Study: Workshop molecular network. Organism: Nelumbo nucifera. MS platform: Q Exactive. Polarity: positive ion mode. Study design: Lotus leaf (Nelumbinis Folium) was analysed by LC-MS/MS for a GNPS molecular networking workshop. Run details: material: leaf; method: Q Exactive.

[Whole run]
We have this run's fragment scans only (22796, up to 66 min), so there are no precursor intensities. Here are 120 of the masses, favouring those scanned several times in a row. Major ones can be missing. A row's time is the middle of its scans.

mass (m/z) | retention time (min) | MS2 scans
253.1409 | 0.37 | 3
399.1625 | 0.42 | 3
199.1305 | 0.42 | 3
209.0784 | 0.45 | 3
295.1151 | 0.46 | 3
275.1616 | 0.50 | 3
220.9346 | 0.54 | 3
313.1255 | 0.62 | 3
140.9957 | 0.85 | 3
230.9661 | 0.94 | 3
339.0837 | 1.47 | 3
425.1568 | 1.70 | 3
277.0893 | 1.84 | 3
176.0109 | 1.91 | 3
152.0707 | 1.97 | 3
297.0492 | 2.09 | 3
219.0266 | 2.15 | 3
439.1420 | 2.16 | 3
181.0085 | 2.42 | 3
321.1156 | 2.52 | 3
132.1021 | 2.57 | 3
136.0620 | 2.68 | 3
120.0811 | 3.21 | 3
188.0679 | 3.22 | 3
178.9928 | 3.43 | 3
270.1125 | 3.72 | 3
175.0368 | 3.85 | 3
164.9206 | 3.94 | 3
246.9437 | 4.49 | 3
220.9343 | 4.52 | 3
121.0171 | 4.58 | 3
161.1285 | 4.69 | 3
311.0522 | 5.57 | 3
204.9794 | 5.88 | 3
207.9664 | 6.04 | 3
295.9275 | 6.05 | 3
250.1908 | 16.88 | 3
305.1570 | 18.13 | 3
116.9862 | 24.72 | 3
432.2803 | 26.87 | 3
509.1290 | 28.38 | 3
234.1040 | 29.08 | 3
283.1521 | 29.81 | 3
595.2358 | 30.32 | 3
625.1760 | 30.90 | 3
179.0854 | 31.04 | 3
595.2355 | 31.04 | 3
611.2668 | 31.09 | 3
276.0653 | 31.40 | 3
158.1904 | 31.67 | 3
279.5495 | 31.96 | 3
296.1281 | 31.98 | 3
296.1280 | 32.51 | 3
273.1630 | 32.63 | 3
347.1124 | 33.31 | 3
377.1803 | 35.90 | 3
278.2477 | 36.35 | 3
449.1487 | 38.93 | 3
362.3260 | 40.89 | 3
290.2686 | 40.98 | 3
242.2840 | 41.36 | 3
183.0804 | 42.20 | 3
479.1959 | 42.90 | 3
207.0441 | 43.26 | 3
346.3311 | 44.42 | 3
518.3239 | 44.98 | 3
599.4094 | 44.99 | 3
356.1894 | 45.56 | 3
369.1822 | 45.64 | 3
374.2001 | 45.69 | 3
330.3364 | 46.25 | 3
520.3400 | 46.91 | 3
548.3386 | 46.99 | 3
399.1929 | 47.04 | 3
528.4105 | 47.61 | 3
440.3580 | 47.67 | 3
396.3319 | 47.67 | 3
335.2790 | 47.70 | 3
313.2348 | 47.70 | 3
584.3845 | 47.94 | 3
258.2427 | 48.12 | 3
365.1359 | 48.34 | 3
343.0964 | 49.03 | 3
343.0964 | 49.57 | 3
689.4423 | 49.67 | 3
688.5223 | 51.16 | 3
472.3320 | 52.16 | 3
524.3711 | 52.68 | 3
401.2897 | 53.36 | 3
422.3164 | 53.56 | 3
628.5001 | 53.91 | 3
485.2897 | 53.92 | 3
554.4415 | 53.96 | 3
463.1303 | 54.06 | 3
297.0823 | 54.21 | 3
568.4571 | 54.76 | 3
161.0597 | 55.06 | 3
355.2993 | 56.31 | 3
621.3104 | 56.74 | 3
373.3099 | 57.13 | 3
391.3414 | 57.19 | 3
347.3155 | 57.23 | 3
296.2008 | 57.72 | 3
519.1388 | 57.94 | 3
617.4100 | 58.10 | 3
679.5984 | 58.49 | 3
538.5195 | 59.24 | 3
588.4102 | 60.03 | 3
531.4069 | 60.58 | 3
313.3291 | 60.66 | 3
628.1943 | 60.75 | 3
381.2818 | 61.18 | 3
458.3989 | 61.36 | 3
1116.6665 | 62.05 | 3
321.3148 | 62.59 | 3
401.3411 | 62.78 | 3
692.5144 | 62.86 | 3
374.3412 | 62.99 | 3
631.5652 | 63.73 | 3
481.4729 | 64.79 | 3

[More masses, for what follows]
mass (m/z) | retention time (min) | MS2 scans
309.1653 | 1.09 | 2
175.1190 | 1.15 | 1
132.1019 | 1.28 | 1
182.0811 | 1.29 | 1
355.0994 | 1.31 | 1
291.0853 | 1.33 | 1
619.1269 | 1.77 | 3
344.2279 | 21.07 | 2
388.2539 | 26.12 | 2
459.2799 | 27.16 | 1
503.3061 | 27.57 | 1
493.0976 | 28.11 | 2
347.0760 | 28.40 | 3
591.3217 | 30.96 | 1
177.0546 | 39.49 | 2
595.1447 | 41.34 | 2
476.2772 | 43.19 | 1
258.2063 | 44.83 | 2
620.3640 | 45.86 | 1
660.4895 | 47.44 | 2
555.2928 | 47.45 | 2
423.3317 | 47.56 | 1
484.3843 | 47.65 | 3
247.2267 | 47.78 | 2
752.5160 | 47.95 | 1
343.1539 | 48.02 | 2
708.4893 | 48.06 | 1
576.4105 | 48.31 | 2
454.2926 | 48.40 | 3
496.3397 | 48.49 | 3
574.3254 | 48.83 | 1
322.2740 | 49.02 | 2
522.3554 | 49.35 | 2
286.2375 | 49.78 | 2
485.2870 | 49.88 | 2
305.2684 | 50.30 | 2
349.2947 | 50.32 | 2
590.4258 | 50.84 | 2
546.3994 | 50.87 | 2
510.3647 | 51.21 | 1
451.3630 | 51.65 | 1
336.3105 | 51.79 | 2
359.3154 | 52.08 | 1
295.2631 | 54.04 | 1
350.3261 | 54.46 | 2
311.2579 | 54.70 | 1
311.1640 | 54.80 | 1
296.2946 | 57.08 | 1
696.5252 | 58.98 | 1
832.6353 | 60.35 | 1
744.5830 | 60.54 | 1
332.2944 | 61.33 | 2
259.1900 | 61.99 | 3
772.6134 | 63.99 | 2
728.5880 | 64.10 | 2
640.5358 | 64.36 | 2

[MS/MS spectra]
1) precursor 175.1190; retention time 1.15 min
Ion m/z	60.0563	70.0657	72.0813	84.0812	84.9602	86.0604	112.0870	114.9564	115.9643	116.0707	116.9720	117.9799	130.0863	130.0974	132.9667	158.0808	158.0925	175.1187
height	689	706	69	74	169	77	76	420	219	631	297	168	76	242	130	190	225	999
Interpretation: [M+H]+ of C6H14N4O2; best candidate, uncertain: Arginine, NC(N)=NCCCC(N)C(=O)O. (p = 0.59). Likely class: Carboxylic acids and derivatives.
Chance of each structure for C6H14N4O2 [M+H]+: Arginine, NC(N)=NCCCC(N)C(=O)O 0.59 | none of these 0.41
Assigned peaks: 175.1187 = precursor | 158.0925 = C6H12N3O2+ | 130.0974 = C5H12N3O+ | 116.0707 = C5H10NO2+ | 112.0870 = C5H10N3+ | 86.0604 = C4H8NO+ | 84.0812 = C5H10N+ | 72.0813 = C4H10N+ | 70.0657 = C4H8N+

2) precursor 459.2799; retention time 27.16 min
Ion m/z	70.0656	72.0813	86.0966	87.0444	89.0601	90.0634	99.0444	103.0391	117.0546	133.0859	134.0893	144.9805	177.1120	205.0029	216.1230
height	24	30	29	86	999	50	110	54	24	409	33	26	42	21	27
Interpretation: Likely decaethylene glycol, OCCOCCOCCOCCOCCOCCOCCOCCOCCOCCO (C20H42O11, [M+H]+). (p = 0.88). Likely class: Organooxygen compounds.
Chance of each structure for C20H42O11 [M+H]+: decaethylene glycol, OCCOCCOCCOCCOCCOCCOCCOCCOCCOCCO 0.88 | none of these 0.12
Assigned peaks: 177.1120 = C8H17O4+ | 133.0859 = C6H13O3+ | 103.0391 = C4H7O3+ | 99.0444 = C5H7O2+ | 89.0601 = C4H9O2+ | 87.0444 = C4H7O2+

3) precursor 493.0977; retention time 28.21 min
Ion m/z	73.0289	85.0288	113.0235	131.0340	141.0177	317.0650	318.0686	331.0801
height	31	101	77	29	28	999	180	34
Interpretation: 6-[5,7-dihydroxy-2-(4-hydroxy-3-methoxyphenyl)-4-oxochromen-3-yl]oxy-3,4,5-trihydroxyoxane-2-carboxylic acid, C22H20O13, [M+H]+, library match (level 2). SMILES COc1cc(-c2oc3cc(O)cc(O)c3c(=O)c2OC2OC(C(=O)O)C(O)C(O)C2O)ccc1O A positional isomer or stereoisomer could give the same spectrum. (Flavonoids).
Assigned peaks: 317.0650 = C16H13O7+ | 141.0177 = C6H5O4+ | 113.0235 = C5H5O3+ | 85.0288 = C4H5O2+

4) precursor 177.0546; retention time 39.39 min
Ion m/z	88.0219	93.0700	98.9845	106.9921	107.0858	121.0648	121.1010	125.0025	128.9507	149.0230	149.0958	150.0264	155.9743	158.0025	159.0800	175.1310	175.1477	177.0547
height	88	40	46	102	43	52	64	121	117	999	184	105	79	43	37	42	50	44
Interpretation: Tentatively Monoethyl phthalate, CCOC(=O)c1ccccc1C(=O)O or a related isomer (C10H10O4, [M+H-H2O]+). (p = 0.65).
Chance of each structure for C10H10O4 [M+H-H2O]+: Monoethyl phthalate, CCOC(=O)c1ccccc1C(=O)O 0.20 | none of these 0.80
Assigned peaks: 177.0547 = precursor | 149.0230 = C8H5O3+ | 121.0648 = C8H9O+

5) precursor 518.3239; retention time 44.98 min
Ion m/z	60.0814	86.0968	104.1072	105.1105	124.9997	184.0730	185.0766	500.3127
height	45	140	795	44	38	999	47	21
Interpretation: [M+H]+ of LPC 18:3, C26H48NO7P (rule-based lipid annotation). The chain is known only by its carbons and double bonds.
Assigned peaks: 184.0730 = C5H15NO4P+ | 104.1072 = C5H14NO+ | 86.0968 = C5H12N+ | 60.0814 = C3H10N+

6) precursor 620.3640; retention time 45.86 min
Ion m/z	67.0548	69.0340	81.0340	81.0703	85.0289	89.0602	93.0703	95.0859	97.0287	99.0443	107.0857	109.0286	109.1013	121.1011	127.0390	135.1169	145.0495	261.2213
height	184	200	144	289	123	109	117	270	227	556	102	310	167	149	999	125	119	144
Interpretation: Tentatively CCC=CCC=CCC=CCCCCCCCC(=O)OCC1OC(CO)(OC2OC(CO)C(O)C(O)C2O)C(O)C1O or a related isomer (C30H50O12, [M+NH4]+). (p = 0.51).
Chance of each structure for C30H50O12 [M+NH4]+: CCC=CCC=CCC=CCCCCCCCC(=O)OCC1OC(CO)(OC2OC(CO)C(O)C(O)C2O)C(O)C1O 0.07 | CCC=CCC=CCC=CCCCCCCCC(=O)OCC1OC(OC2(CO)OC(CO)C(O)C2O)C(O)C(O)C1O 0.07 | CCC=CCC=CCC=CCCCCCCCC(=O)OCC1(OC2OC(CO)C(O)C(O)C2O)OC(CO)C(O)C1O 0.07 | none of these 0.79
Assigned peaks: 261.2213 = C18H29O+ | 145.0495 = C6H9O4+ | 135.1169 = C10H15+ | 127.0390 = C6H7O3+ | 121.1011 = C9H13+ | 109.1013 = C8H13+ | 109.0286 = C6H5O2+ | 107.0857 = C8H11+ | 99.0443 = C5H7O2+ | 97.0287 = C5H5O2+ | 95.0859 = C7H11+ | 93.0703 = C7H9+ | 89.0602 = C4H9O2+ | 85.0289 = C4H5O2+ | 81.0703 = C6H9+ | 81.0340 = C5H5O+ | 69.0340 = C4H5O+ | 67.0548 = C5H7+

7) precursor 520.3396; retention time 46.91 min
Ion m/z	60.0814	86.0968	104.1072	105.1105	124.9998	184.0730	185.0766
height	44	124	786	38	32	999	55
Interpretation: Lipid: LPC 18:2 (C26H50NO7P, [M+H]+). The chain is known only by its carbons and double bonds.
Assigned peaks: 184.0730 = C5H15NO4P+ | 104.1072 = C5H14NO+ | 86.0968 = C5H12N+ | 60.0814 = C3H10N+

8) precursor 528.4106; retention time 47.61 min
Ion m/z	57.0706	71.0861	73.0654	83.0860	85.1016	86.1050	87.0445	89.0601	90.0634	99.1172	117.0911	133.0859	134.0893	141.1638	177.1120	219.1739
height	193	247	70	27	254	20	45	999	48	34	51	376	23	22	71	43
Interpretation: Likely CCCCCCCCCCOCCOCCOCCOCCOCCOCCOCCOCCO or a close isomer (C26H54O9, [M+NH4]+). (p = 0.71). Likely class: Organooxygen compounds.
Assigned peaks: 219.1739 = C15H23O+ | 177.1120 = C8H17O4+ | 133.0859 = C6H13O3+ | 117.0911 = C6H13O2+ | 89.0601 = C4H9O2+ | 87.0445 = C4H7O2+ | 85.1016 = C6H13+ | 73.0654 = C4H9O+ | 71.0861 = C5H11+ | 57.0706 = C4H9+

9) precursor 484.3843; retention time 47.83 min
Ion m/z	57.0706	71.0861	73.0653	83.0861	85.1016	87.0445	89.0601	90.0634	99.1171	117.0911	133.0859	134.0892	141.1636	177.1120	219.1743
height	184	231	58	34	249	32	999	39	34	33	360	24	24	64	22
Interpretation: Tentatively CCCCCCCCCCOCCOCCOCCOCCOCCOCCOCCO or a related isomer (C24H50O8, [M+NH4]+). (p = 0.67). Likely class: Organooxygen compounds.
Assigned peaks: 177.1120 = C8H17O4+ | 133.0859 = C6H13O3+ | 89.0601 = C4H9O2+ | 85.1016 = C6H13+ | 73.0653 = C4H9O+ | 71.0861 = C5H11+ | 57.0706 = C4H9+

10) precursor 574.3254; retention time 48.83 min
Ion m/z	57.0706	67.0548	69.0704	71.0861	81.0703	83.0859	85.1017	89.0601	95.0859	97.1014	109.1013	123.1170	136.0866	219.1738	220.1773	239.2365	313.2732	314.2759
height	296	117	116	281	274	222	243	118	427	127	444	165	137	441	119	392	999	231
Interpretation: Tentatively the lipid SQMG 16:0 (C25H48O11S, [M+NH4]+). (p = 0.65).
Assigned peaks: 313.2732 = C19H37O3+ | 239.2365 = C16H31O+ | 219.1738 = C15H23O+ | 123.1170 = C9H15+ | 109.1013 = C8H13+ | 97.1014 = C7H13+ | 95.0859 = C7H11+ | 89.0601 = C4H9O2+ | 85.1017 = C6H13+ | 83.0859 = C6H11+ | 81.0703 = C6H9+ | 71.0861 = C5H11+ | 69.0704 = C5H9+ | 67.0548 = C5H7+ | 57.0706 = C4H9+

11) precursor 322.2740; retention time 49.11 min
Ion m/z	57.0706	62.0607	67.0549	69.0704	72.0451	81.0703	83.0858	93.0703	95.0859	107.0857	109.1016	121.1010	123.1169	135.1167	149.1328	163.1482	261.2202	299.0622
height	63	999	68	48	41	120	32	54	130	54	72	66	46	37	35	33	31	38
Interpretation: Tentatively the lipid NAE 18:3 (C20H35NO2, [M+H]+). (p = 0.96).
Assigned peaks: 123.1169 = C9H15+ | 121.1010 = C9H13+ | 109.1016 = C8H13+ | 107.0857 = C8H11+ | 95.0859 = C7H11+ | 93.0703 = C7H9+ | 81.0703 = C6H9+ | 72.0451 = C3H6NO+ | 69.0704 = C5H9+ | 67.0549 = C5H7+ | 62.0607 = C2H8NO+ | 57.0706 = C4H9+

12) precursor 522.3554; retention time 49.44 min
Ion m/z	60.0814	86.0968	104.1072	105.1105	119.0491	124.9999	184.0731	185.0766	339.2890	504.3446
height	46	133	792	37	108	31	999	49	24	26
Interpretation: Fragments are those of a lysophosphatidylcholine. Mass fits LPC 18:1, C26H52NO7P, as [M+H]+. The chain is known only by its carbons and double bonds.
Assigned peaks: 184.0731 = C5H15NO4P+ | 119.0491 = C8H7O+ | 104.1072 = C5H14NO+ | 86.0968 = C5H12N+ | 60.0814 = C3H10N+

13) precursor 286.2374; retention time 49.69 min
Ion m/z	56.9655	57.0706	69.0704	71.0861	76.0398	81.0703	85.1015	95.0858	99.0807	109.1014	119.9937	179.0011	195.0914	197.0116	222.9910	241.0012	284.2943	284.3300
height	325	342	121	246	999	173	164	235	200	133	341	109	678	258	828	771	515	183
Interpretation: Tentatively Gly-C14:0, CCCCCCCCCCCCCC(=O)NCC(=O)O or a related isomer (C16H31NO3, [M+H]+). Some main peaks are unassigned, so the spectrum may be mixed.

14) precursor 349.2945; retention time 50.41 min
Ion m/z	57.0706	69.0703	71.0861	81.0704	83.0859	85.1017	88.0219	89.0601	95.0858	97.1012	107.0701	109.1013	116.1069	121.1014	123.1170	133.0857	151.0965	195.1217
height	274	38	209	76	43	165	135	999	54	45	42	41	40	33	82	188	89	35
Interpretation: Tentatively 2-[2-[2-(2-undecoxyethoxy)ethoxy]ethoxy]ethanol, CCCCCCCCCCCOCCOCCOCCOCCO or a related isomer (C19H40O5, [M+H]+). (p = 0.50). Likely class: Organooxygen compounds.
Chance of each structure for C19H40O5 [M+H]+: 2-[2-[2-(2-undecoxyethoxy)ethoxy]ethoxy]ethanol, CCCCCCCCCCCOCCOCCOCCOCCO 0.43 | none of these 0.57
Assigned peaks: 151.0965 = C6H15O4+ | 123.1170 = C9H15+ | 109.1013 = C8H13+ | 107.0701 = C4H11O3+ | 97.1012 = C7H13+ | 95.0858 = C7H11+ | 85.1017 = C6H13+ | 83.0859 = C6H11+ | 81.0704 = C6H9+ | 71.0861 = C5H11+ | 57.0706 = C4H9+

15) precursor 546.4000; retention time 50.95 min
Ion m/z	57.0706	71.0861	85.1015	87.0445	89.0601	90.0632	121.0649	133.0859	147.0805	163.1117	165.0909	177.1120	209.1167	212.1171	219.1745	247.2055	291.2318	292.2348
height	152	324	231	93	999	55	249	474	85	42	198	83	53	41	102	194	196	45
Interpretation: [M+NH4]+ of C29H52O8; best candidate, uncertain: CCCCCCCCCc1ccc(OCCOCCOCCOCCOCCOCCOCCO)cc1. (p = 0.53). Likely class: Phenol ethers.
Chance of each structure for C29H52O8 [M+NH4]+: CCCCCCCCCc1ccc(OCCOCCOCCOCCOCCOCCOCCO)cc1 0.53 | CCCCCCC(C)(C)c1ccc(OCCOCCOCCOCCOCCOCCOCCO)cc1 0.09 | CCC(C)CCC(CC)c1ccc(OCCOCCOCCOCCOCCOCCOCCO)cc1 0.04 | none of these 0.34
Assigned peaks: 291.2318 = C19H31O2+ | 247.2055 = C17H27O+ | 219.1745 = C15H23O+ | 209.1167 = C12H17O3+ | 165.0909 = C10H13O2+ | 163.1117 = C11H15O+ | 147.0805 = C10H11O+ | 121.0649 = C8H9O+ | 87.0445 = C4H7O2+ | 85.1015 = C6H13+ | 71.0861 = C5H11+ | 57.0706 = C4H9+

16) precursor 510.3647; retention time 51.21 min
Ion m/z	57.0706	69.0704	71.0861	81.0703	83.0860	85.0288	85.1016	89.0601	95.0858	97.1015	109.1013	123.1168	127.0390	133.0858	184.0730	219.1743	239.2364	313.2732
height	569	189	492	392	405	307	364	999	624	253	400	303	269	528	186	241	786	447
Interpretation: Tentatively CCCCCCCCCCCCCCCC(=O)OCC1OC(OCC(O)CO)C(O)C(O)C1O or a related isomer (C25H48O9, [M+NH4]+). (p = 0.50).
Chance of each structure for C25H48O9 [M+NH4]+: CCCCCCCCCCCCCCCC(=O)OCC1OC(OCC(O)CO)C(O)C(O)C1O 0.23 | none of these 0.77
Assigned peaks: 313.2732 = C19H37O3+ | 239.2364 = C16H31O+ | 219.1743 = C15H23O+ | 133.0858 = C6H13O3+ | 127.0390 = C6H7O3+ | 123.1168 = C9H15+ | 109.1013 = C8H13+ | 97.1015 = C7H13+ | 95.0858 = C7H11+ | 89.0601 = C4H9O2+ | 85.1016 = C6H13+ | 85.0288 = C4H5O2+ | 83.0860 = C6H11+ | 81.0703 = C6H9+ | 71.0861 = C5H11+ | 69.0704 = C5H9+ | 57.0706 = C4H9+

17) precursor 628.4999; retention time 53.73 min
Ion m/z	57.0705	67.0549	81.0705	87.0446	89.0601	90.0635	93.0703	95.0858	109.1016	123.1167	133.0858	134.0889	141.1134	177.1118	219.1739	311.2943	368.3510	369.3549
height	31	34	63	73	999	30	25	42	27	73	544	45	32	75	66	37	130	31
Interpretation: Tentatively CCCCCCCCCCCCCCOCCOCCOCCOCCOCCOCCOCCOCCOCCO or a related isomer (C32H66O10, [M+NH4]+). (p = 0.61). Likely class: Organooxygen compounds.
Assigned peaks: 219.1739 = C15H23O+ | 177.1118 = C8H17O4+ | 133.0858 = C6H13O3+ | 123.1167 = C9H15+ | 95.0858 = C7H11+ | 89.0601 = C4H9O2+ | 87.0446 = C4H7O2+ | 81.0705 = C6H9+

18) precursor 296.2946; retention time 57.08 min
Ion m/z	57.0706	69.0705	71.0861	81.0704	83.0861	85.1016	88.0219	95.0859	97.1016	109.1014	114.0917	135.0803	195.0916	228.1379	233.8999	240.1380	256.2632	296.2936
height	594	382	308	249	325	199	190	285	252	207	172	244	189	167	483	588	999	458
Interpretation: Tentatively the lipid FA 19:1 amide (C19H37NO, [M+H]+). (p = 0.54).
Assigned peaks: 296.2936 = precursor | 256.2632 = C16H34NO+ | 114.0917 = C6H12NO+ | 109.1014 = C8H13+ | 97.1016 = C7H13+ | 95.0859 = C7H11+ | 85.1016 = C6H13+ | 83.0861 = C6H11+ | 81.0704 = C6H9+ | 71.0861 = C5H11+ | 69.0705 = C5H9+ | 57.0706 = C4H9+

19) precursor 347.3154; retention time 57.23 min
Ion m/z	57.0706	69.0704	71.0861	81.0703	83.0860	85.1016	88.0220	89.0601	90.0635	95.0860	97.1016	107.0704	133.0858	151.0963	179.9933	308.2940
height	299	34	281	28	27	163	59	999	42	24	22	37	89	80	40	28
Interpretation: Tentatively 2-[2-(2-tetradecoxyethoxy)ethoxy]ethanol, CCCCCCCCCCCCCCOCCOCCOCCO or a related isomer (C20H42O4, [M+H]+). (p = 0.70). Likely class: Organooxygen compounds.
Assigned peaks: 151.0963 = C6H15O4+ | 85.1016 = C6H13+ | 71.0861 = C5H11+ | 57.0706 = C4H9+

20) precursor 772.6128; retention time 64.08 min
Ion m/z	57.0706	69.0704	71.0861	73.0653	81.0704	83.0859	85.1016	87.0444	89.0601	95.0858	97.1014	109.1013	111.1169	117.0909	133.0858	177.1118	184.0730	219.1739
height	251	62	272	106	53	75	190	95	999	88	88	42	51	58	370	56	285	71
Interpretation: Tentatively CCCCCCCCCCCCCCCCCCOCCOCCOCCOCCOCCOCCOCCOCCOCCOCCOCCO or a related isomer (C40H82O12, [M+NH4]+). (p = 0.57). Likely class: Organooxygen compounds.
Assigned peaks: 219.1739 = C15H23O+ | 177.1118 = C8H17O4+ | 133.0858 = C6H13O3+ | 117.0909 = C6H13O2+ | 111.1169 = C8H15+ | 109.1013 = C8H13+ | 97.1014 = C7H13+ | 95.0858 = C7H11+ | 89.0601 = C4H9O2+ | 87.0444 = C4H7O2+ | 85.1016 = C6H13+ | 83.0859 = C6H11+ | 81.0704 = C6H9+ | 73.0653 = C4H9O+ | 71.0861 = C5H11+ | 69.0704 = C5H9+ | 57.0706 = C4H9+

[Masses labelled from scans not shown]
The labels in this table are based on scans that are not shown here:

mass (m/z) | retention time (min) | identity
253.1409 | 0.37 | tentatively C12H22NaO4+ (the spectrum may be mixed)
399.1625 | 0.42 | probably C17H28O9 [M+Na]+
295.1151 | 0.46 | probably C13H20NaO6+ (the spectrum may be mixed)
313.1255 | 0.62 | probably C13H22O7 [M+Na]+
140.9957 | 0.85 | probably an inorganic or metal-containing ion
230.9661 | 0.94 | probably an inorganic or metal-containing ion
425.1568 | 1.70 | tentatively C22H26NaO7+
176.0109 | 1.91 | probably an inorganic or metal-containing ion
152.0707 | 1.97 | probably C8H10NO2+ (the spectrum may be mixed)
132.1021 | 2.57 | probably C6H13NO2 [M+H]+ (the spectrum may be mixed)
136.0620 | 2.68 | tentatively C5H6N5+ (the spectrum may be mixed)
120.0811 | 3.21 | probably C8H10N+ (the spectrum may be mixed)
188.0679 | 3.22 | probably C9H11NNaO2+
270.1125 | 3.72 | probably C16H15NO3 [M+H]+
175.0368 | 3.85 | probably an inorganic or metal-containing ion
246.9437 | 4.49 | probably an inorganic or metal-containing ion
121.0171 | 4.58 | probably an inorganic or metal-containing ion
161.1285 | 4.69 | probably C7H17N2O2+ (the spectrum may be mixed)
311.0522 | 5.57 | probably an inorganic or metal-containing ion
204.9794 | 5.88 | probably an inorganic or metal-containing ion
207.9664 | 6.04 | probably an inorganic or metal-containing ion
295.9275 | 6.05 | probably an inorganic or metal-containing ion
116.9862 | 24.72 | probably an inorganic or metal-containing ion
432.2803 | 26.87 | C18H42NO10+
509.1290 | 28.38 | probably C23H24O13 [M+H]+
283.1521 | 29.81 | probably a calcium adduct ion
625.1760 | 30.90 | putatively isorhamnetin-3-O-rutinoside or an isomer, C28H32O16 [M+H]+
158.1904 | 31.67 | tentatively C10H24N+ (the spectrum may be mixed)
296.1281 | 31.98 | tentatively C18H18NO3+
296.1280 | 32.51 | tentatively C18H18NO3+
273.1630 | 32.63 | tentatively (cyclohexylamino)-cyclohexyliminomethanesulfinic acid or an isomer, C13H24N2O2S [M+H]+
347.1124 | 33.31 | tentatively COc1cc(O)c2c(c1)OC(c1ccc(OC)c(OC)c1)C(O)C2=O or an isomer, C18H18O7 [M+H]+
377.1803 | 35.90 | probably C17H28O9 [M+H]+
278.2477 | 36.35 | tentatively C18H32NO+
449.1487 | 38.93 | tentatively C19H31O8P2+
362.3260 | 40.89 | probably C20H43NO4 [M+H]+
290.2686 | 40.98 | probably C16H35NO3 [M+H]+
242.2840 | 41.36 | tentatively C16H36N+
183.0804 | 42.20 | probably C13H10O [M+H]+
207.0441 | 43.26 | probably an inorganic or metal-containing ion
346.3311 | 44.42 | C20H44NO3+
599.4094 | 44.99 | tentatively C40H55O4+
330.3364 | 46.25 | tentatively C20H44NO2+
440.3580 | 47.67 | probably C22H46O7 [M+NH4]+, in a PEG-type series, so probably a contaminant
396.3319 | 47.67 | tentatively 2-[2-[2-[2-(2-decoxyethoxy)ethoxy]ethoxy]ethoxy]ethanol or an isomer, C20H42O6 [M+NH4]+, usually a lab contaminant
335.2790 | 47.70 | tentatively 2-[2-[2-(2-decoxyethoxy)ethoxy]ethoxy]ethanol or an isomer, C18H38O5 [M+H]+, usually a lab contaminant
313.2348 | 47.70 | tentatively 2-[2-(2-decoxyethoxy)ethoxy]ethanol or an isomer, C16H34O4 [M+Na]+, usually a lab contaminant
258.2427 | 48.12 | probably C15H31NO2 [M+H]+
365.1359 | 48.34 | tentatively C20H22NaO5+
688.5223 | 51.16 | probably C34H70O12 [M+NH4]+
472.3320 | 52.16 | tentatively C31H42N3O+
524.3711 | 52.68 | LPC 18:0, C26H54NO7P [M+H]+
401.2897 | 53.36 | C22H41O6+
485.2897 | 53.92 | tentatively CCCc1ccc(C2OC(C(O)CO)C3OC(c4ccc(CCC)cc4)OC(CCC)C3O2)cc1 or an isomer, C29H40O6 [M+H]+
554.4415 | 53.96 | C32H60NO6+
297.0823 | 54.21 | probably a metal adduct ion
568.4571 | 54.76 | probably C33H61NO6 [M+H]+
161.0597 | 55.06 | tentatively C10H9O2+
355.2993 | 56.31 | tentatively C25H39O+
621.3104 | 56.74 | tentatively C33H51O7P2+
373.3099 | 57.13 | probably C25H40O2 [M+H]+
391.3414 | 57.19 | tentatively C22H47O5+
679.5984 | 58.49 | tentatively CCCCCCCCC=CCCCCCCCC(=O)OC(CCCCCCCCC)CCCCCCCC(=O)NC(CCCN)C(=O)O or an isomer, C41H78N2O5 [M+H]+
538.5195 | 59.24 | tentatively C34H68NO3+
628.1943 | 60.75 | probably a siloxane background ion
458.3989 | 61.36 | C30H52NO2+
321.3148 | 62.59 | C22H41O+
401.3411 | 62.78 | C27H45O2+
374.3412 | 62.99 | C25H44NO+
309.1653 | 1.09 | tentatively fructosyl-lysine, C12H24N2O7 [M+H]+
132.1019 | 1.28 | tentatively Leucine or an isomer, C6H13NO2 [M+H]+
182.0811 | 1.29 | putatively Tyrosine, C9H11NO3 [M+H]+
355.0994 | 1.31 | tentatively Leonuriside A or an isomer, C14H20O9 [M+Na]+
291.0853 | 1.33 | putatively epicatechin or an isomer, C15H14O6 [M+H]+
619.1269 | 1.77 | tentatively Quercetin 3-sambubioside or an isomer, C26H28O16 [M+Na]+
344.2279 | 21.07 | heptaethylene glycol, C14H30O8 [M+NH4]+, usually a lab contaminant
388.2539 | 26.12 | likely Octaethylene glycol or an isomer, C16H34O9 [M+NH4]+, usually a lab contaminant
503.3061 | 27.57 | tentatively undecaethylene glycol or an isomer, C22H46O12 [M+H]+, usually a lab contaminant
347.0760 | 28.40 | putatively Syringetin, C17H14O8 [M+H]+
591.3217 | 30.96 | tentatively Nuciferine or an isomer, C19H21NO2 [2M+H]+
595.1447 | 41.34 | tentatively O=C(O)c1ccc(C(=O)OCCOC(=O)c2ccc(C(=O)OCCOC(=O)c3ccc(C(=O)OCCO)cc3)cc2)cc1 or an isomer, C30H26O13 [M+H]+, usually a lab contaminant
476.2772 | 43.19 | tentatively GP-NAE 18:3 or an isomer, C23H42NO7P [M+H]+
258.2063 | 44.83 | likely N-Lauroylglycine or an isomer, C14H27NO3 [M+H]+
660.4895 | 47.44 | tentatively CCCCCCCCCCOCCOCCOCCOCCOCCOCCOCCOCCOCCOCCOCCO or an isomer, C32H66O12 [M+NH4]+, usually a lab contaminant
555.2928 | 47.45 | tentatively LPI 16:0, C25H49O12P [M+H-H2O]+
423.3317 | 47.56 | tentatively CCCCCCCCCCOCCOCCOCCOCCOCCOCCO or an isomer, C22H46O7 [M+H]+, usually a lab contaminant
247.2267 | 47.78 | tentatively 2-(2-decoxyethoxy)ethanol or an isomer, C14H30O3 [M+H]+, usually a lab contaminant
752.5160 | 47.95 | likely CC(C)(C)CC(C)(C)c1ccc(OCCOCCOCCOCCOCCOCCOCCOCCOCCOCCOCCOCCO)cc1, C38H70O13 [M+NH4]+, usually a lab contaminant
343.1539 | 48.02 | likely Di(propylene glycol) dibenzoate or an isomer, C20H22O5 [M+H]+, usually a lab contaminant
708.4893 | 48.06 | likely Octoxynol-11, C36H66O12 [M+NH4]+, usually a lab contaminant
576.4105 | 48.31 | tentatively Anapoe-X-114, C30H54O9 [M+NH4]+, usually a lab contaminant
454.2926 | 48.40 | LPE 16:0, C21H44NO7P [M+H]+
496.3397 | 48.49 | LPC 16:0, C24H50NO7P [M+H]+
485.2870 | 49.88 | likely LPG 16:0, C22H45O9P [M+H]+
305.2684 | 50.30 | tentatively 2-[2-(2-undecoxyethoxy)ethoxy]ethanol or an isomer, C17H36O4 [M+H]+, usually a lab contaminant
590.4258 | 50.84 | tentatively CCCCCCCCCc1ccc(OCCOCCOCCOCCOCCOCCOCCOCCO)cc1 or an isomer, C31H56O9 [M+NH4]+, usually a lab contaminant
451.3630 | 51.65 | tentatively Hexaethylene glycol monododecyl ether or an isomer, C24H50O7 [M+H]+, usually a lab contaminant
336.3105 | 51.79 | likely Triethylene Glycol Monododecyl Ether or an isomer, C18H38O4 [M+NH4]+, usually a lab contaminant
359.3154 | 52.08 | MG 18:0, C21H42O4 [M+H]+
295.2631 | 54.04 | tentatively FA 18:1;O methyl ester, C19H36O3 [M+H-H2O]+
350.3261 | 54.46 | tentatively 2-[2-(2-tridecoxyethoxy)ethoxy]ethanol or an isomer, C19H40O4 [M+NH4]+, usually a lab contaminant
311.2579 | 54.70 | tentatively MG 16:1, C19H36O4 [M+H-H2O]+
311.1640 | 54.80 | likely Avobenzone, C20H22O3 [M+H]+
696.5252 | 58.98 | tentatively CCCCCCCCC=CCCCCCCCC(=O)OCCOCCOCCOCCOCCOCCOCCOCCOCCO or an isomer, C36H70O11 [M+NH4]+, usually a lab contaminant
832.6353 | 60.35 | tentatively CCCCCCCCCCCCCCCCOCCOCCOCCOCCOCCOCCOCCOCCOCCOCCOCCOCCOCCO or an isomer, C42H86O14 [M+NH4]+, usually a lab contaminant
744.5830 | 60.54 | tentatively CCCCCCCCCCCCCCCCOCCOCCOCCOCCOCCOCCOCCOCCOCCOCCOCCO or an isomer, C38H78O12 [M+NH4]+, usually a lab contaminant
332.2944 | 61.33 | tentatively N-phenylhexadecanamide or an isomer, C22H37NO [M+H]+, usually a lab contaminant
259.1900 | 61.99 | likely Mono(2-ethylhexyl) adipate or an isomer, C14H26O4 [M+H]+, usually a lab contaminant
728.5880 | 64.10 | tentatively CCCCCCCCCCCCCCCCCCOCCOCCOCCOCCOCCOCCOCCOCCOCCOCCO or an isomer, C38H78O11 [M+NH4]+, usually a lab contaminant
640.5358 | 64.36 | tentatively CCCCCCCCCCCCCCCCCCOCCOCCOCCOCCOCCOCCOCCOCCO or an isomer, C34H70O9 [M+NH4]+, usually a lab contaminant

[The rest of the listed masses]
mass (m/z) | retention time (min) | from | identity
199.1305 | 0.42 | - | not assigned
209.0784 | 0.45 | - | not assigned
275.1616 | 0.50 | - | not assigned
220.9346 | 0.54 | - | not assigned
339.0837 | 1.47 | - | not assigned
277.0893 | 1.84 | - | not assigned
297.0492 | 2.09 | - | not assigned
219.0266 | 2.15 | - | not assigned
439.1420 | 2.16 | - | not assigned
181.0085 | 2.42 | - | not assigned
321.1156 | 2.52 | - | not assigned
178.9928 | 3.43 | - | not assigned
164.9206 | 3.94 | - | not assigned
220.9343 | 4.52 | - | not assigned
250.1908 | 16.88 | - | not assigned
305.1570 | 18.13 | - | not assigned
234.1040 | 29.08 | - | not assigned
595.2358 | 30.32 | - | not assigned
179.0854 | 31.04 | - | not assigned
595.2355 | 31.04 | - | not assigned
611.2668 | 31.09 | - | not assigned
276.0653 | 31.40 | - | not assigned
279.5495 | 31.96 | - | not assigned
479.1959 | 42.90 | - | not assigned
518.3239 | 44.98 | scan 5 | LPC 18:3, C26H48NO7P [M+H]+
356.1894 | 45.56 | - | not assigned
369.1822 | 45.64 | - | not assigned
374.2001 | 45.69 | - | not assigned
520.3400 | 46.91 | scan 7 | LPC 18:2, C26H50NO7P [M+H]+
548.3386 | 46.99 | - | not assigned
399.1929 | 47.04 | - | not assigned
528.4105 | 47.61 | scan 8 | likely CCCCCCCCCCOCCOCCOCCOCCOCCOCCOCCOCCO or an isomer, C26H54O9 [M+NH4]+, usually a lab contaminant
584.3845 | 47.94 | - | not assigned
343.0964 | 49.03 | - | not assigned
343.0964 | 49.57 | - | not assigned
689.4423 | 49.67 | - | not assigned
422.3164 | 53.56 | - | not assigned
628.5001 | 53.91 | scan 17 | tentatively CCCCCCCCCCCCCCOCCOCCOCCOCCOCCOCCOCCOCCOCCO or an isomer, C32H66O10 [M+NH4]+, usually a lab contaminant
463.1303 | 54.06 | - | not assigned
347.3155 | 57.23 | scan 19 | tentatively 2-[2-(2-tetradecoxyethoxy)ethoxy]ethanol or an isomer, C20H42O4 [M+H]+, usually a lab contaminant
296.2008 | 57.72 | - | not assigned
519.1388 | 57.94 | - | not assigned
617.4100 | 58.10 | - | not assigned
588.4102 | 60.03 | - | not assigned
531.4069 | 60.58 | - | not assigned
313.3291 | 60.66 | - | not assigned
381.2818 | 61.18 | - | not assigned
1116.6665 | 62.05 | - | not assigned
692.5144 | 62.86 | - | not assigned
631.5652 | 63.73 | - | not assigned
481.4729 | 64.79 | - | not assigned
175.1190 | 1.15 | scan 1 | tentatively Arginine, C6H14N4O2 [M+H]+
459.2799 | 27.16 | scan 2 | likely decaethylene glycol, C20H42O11 [M+H]+, usually a lab contaminant
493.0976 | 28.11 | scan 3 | putatively 6-[5,7-dihydroxy-2-(4-hydroxy-3-methoxyphenyl)-4-oxochromen-3-yl]oxy-3,4,5-trihydroxyoxane-2-carboxylic acid or an isomer, C22H20O13 [M+H]+
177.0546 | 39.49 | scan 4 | tentatively Monoethyl phthalate or an isomer, C10H10O4 [M+H-H2O]+, usually a lab contaminant
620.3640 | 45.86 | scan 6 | tentatively CCC=CCC=CCC=CCCCCCCCC(=O)OCC1OC(CO)(OC2OC(CO)C(O)C(O)C2O)C(O)C1O or an isomer, C30H50O12 [M+NH4]+
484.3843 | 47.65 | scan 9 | tentatively CCCCCCCCCCOCCOCCOCCOCCOCCOCCOCCO or an isomer, C24H50O8 [M+NH4]+, usually a lab contaminant
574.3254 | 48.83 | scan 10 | tentatively SQMG 16:0, C25H48O11S [M+NH4]+
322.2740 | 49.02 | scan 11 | tentatively NAE 18:3, C20H35NO2 [M+H]+
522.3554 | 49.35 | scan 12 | LPC 18:1, C26H52NO7P [M+H]+
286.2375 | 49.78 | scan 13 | tentatively Gly-C14:0 or an isomer, C16H31NO3 [M+H]+ (the spectrum may be mixed)
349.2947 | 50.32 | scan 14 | tentatively 2-[2-[2-(2-undecoxyethoxy)ethoxy]ethoxy]ethanol or an isomer, C19H40O5 [M+H]+, usually a lab contaminant
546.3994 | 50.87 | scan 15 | tentatively CCCCCCCCCc1ccc(OCCOCCOCCOCCOCCOCCOCCO)cc1, C29H52O8 [M+NH4]+, usually a lab contaminant
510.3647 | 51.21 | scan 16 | tentatively CCCCCCCCCCCCCCCC(=O)OCC1OC(OCC(O)CO)C(O)C(O)C1O or an isomer, C25H48O9 [M+NH4]+
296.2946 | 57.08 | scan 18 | tentatively FA 19:1 amide, C19H37NO [M+H]+, usually a lab contaminant
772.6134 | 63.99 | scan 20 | tentatively CCCCCCCCCCCCCCCCCCOCCOCCOCCOCCOCCOCCOCCOCCOCCOCCOCCO or an isomer, C40H82O12 [M+NH4]+, usually a lab contaminant

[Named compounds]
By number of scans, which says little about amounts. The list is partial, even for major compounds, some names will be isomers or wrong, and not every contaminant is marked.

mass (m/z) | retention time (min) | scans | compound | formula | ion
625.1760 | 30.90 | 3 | putatively isorhamnetin-3-O-rutinoside or an isomer | C28H32O16 | [M+H]+
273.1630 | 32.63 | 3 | tentatively (cyclohexylamino)-cyclohexyliminomethanesulfinic acid or an isomer | C13H24N2O2S | [M+H]+
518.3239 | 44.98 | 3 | LPC 18:3 | C26H48NO7P | [M+H]+
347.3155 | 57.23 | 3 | tentatively 2-[2-(2-tetradecoxyethoxy)ethoxy]ethanol or an isomer, usually a lab contaminant | C20H42O4 | [M+H]+
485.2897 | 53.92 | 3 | tentatively CCCc1ccc(C2OC(C(O)CO)C3OC(c4ccc(CCC)cc4)OC(CCC)C3O2)cc1 or an isomer | C29H40O6 | [M+H]+
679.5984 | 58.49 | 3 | tentatively CCCCCCCCC=CCCCCCCCC(=O)OC(CCCCCCCCC)CCCCCCCC(=O)NC(CCCN)C(=O)O or an isomer | C41H78N2O5 | [M+H]+
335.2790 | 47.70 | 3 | tentatively 2-[2-[2-(2-decoxyethoxy)ethoxy]ethoxy]ethanol or an isomer, usually a lab contaminant | C18H38O5 | [M+H]+
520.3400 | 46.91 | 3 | LPC 18:2 | C26H50NO7P | [M+H]+
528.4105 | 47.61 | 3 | likely CCCCCCCCCCOCCOCCOCCOCCOCCOCCOCCOCCO or an isomer, usually a lab contaminant | C26H54O9 | [M+NH4]+
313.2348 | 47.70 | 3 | tentatively 2-[2-(2-decoxyethoxy)ethoxy]ethanol or an isomer, usually a lab contaminant | C16H34O4 | [M+Na]+
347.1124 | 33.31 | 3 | tentatively COc1cc(O)c2c(c1)OC(c1ccc(OC)c(OC)c1)C(O)C2=O or an isomer | C18H18O7 | [M+H]+
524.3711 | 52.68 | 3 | LPC 18:0 | C26H54NO7P | [M+H]+
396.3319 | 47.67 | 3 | tentatively 2-[2-[2-[2-(2-decoxyethoxy)ethoxy]ethoxy]ethoxy]ethanol or an isomer, usually a lab contaminant | C20H42O6 | [M+NH4]+
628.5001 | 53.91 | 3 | tentatively CCCCCCCCCCCCCCOCCOCCOCCOCCOCCOCCOCCOCCOCCO or an isomer, usually a lab contaminant | C32H66O10 | [M+NH4]+
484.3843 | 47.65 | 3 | tentatively CCCCCCCCCCOCCOCCOCCOCCOCCOCCOCCO or an isomer, usually a lab contaminant | C24H50O8 | [M+NH4]+
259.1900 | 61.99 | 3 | likely Mono(2-ethylhexyl) adipate or an isomer, usually a lab contaminant | C14H26O4 | [M+H]+
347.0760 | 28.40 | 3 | putatively Syringetin | C17H14O8 | [M+H]+
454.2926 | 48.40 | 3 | LPE 16:0 | C21H44NO7P | [M+H]+
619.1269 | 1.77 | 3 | tentatively Quercetin 3-sambubioside or an isomer | C26H28O16 | [M+Na]+
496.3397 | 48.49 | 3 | LPC 16:0 | C24H50NO7P | [M+H]+
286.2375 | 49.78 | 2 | tentatively Gly-C14:0 or an isomer (the spectrum may be mixed) | C16H31NO3 | [M+H]+
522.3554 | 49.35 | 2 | LPC 18:1 | C26H52NO7P | [M+H]+
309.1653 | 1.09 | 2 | tentatively fructosyl-lysine | C12H24N2O7 | [M+H]+
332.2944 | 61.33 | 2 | tentatively N-phenylhexadecanamide or an isomer, usually a lab contaminant | C22H37NO | [M+H]+
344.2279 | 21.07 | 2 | heptaethylene glycol, usually a lab contaminant | C14H30O8 | [M+NH4]+
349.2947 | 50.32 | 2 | tentatively 2-[2-[2-(2-undecoxyethoxy)ethoxy]ethoxy]ethanol or an isomer, usually a lab contaminant | C19H40O5 | [M+H]+
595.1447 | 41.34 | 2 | tentatively O=C(O)c1ccc(C(=O)OCCOC(=O)c2ccc(C(=O)OCCOC(=O)c3ccc(C(=O)OCCO)cc3)cc2)cc1 or an isomer, usually a lab contaminant | C30H26O13 | [M+H]+
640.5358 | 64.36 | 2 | tentatively CCCCCCCCCCCCCCCCCCOCCOCCOCCOCCOCCOCCOCCOCCO or an isomer, usually a lab contaminant | C34H70O9 | [M+NH4]+
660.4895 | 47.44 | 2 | tentatively CCCCCCCCCCOCCOCCOCCOCCOCCOCCOCCOCCOCCOCCOCCO or an isomer, usually a lab contaminant | C32H66O12 | [M+NH4]+
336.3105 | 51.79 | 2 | likely Triethylene Glycol Monododecyl Ether or an isomer, usually a lab contaminant | C18H38O4 | [M+NH4]+
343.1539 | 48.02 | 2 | likely Di(propylene glycol) dibenzoate or an isomer, usually a lab contaminant | C20H22O5 | [M+H]+
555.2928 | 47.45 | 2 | tentatively LPI 16:0 | C25H49O12P | [M+H-H2O]+
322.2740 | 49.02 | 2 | tentatively NAE 18:3 | C20H35NO2 | [M+H]+
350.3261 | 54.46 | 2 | tentatively 2-[2-(2-tridecoxyethoxy)ethoxy]ethanol or an isomer, usually a lab contaminant | C19H40O4 | [M+NH4]+
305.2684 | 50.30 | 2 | tentatively 2-[2-(2-undecoxyethoxy)ethoxy]ethanol or an isomer, usually a lab contaminant | C17H36O4 | [M+H]+
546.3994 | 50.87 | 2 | tentatively CCCCCCCCCc1ccc(OCCOCCOCCOCCOCCOCCOCCO)cc1, usually a lab contaminant | C29H52O8 | [M+NH4]+
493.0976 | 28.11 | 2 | putatively 6-[5,7-dihydroxy-2-(4-hydroxy-3-methoxyphenyl)-4-oxochromen-3-yl]oxy-3,4,5-trihydroxyoxane-2-carboxylic acid or an isomer | C22H20O13 | [M+H]+
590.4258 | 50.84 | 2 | tentatively CCCCCCCCCc1ccc(OCCOCCOCCOCCOCCOCCOCCOCCO)cc1 or an isomer, usually a lab contaminant | C31H56O9 | [M+NH4]+
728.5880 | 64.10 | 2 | tentatively CCCCCCCCCCCCCCCCCCOCCOCCOCCOCCOCCOCCOCCOCCOCCOCCO or an isomer, usually a lab contaminant | C38H78O11 | [M+NH4]+
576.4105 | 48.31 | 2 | tentatively Anapoe-X-114, usually a lab contaminant | C30H54O9 | [M+NH4]+
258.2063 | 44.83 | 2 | likely N-Lauroylglycine or an isomer | C14H27NO3 | [M+H]+
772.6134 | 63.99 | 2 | tentatively CCCCCCCCCCCCCCCCCCOCCOCCOCCOCCOCCOCCOCCOCCOCCOCCOCCO or an isomer, usually a lab contaminant | C40H82O12 | [M+NH4]+
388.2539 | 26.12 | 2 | likely Octaethylene glycol or an isomer, usually a lab contaminant | C16H34O9 | [M+NH4]+
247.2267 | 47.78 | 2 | tentatively 2-(2-decoxyethoxy)ethanol or an isomer, usually a lab contaminant | C14H30O3 | [M+H]+
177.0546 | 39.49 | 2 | tentatively Monoethyl phthalate or an isomer, usually a lab contaminant | C10H10O4 | [M+H-H2O]+
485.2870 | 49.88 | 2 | likely LPG 16:0 | C22H45O9P | [M+H]+
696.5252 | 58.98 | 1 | tentatively CCCCCCCCC=CCCCCCCCC(=O)OCCOCCOCCOCCOCCOCCOCCOCCOCCO or an isomer, usually a lab contaminant | C36H70O11 | [M+NH4]+
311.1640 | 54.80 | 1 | likely Avobenzone | C20H22O3 | [M+H]+
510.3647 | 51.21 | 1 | tentatively CCCCCCCCCCCCCCCC(=O)OCC1OC(OCC(O)CO)C(O)C(O)C1O or an isomer | C25H48O9 | [M+NH4]+
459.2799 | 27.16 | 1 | likely decaethylene glycol, usually a lab contaminant | C20H42O11 | [M+H]+
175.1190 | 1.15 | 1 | tentatively Arginine | C6H14N4O2 | [M+H]+
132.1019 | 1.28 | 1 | tentatively Leucine or an isomer | C6H13NO2 | [M+H]+
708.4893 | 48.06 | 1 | likely Octoxynol-11, usually a lab contaminant | C36H66O12 | [M+NH4]+
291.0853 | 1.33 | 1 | putatively epicatechin or an isomer | C15H14O6 | [M+H]+
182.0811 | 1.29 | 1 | putatively Tyrosine | C9H11NO3 | [M+H]+
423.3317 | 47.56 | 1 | tentatively CCCCCCCCCCOCCOCCOCCOCCOCCOCCO or an isomer, usually a lab contaminant | C22H46O7 | [M+H]+
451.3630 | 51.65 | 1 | tentatively Hexaethylene glycol monododecyl ether or an isomer, usually a lab contaminant | C24H50O7 | [M+H]+
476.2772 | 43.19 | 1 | tentatively GP-NAE 18:3 or an isomer | C23H42NO7P | [M+H]+
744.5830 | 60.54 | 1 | tentatively CCCCCCCCCCCCCCCCOCCOCCOCCOCCOCCOCCOCCOCCOCCOCCOCCO or an isomer, usually a lab contaminant | C38H78O12 | [M+NH4]+
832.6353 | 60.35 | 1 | tentatively CCCCCCCCCCCCCCCCOCCOCCOCCOCCOCCOCCOCCOCCOCCOCCOCCOCCOCCO or an isomer, usually a lab contaminant | C42H86O14 | [M+NH4]+
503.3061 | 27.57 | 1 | tentatively undecaethylene glycol or an isomer, usually a lab contaminant | C22H46O12 | [M+H]+
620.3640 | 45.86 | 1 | tentatively CCC=CCC=CCC=CCCCCCCCC(=O)OCC1OC(CO)(OC2OC(CO)C(O)C(O)C2O)C(O)C1O or an isomer | C30H50O12 | [M+NH4]+
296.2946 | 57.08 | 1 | tentatively FA 19:1 amide, usually a lab contaminant | C19H37NO | [M+H]+
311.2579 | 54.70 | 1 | tentatively MG 16:1 | C19H36O4 | [M+H-H2O]+
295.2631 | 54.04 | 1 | tentatively FA 18:1;O methyl ester | C19H36O3 | [M+H-H2O]+
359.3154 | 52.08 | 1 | MG 18:0 | C21H42O4 | [M+H]+
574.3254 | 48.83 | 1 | tentatively SQMG 16:0 | C25H48O11S | [M+NH4]+
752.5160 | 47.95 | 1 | likely CC(C)(C)CC(C)(C)c1ccc(OCCOCCOCCOCCOCCOCCOCCOCCOCCOCCOCCOCCO)cc1, usually a lab contaminant | C38H70O13 | [M+NH4]+
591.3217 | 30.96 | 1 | tentatively Nuciferine or an isomer | C19H21NO2 | [2M+H]+
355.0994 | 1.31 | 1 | tentatively Leonuriside A or an isomer | C14H20O9 | [M+Na]+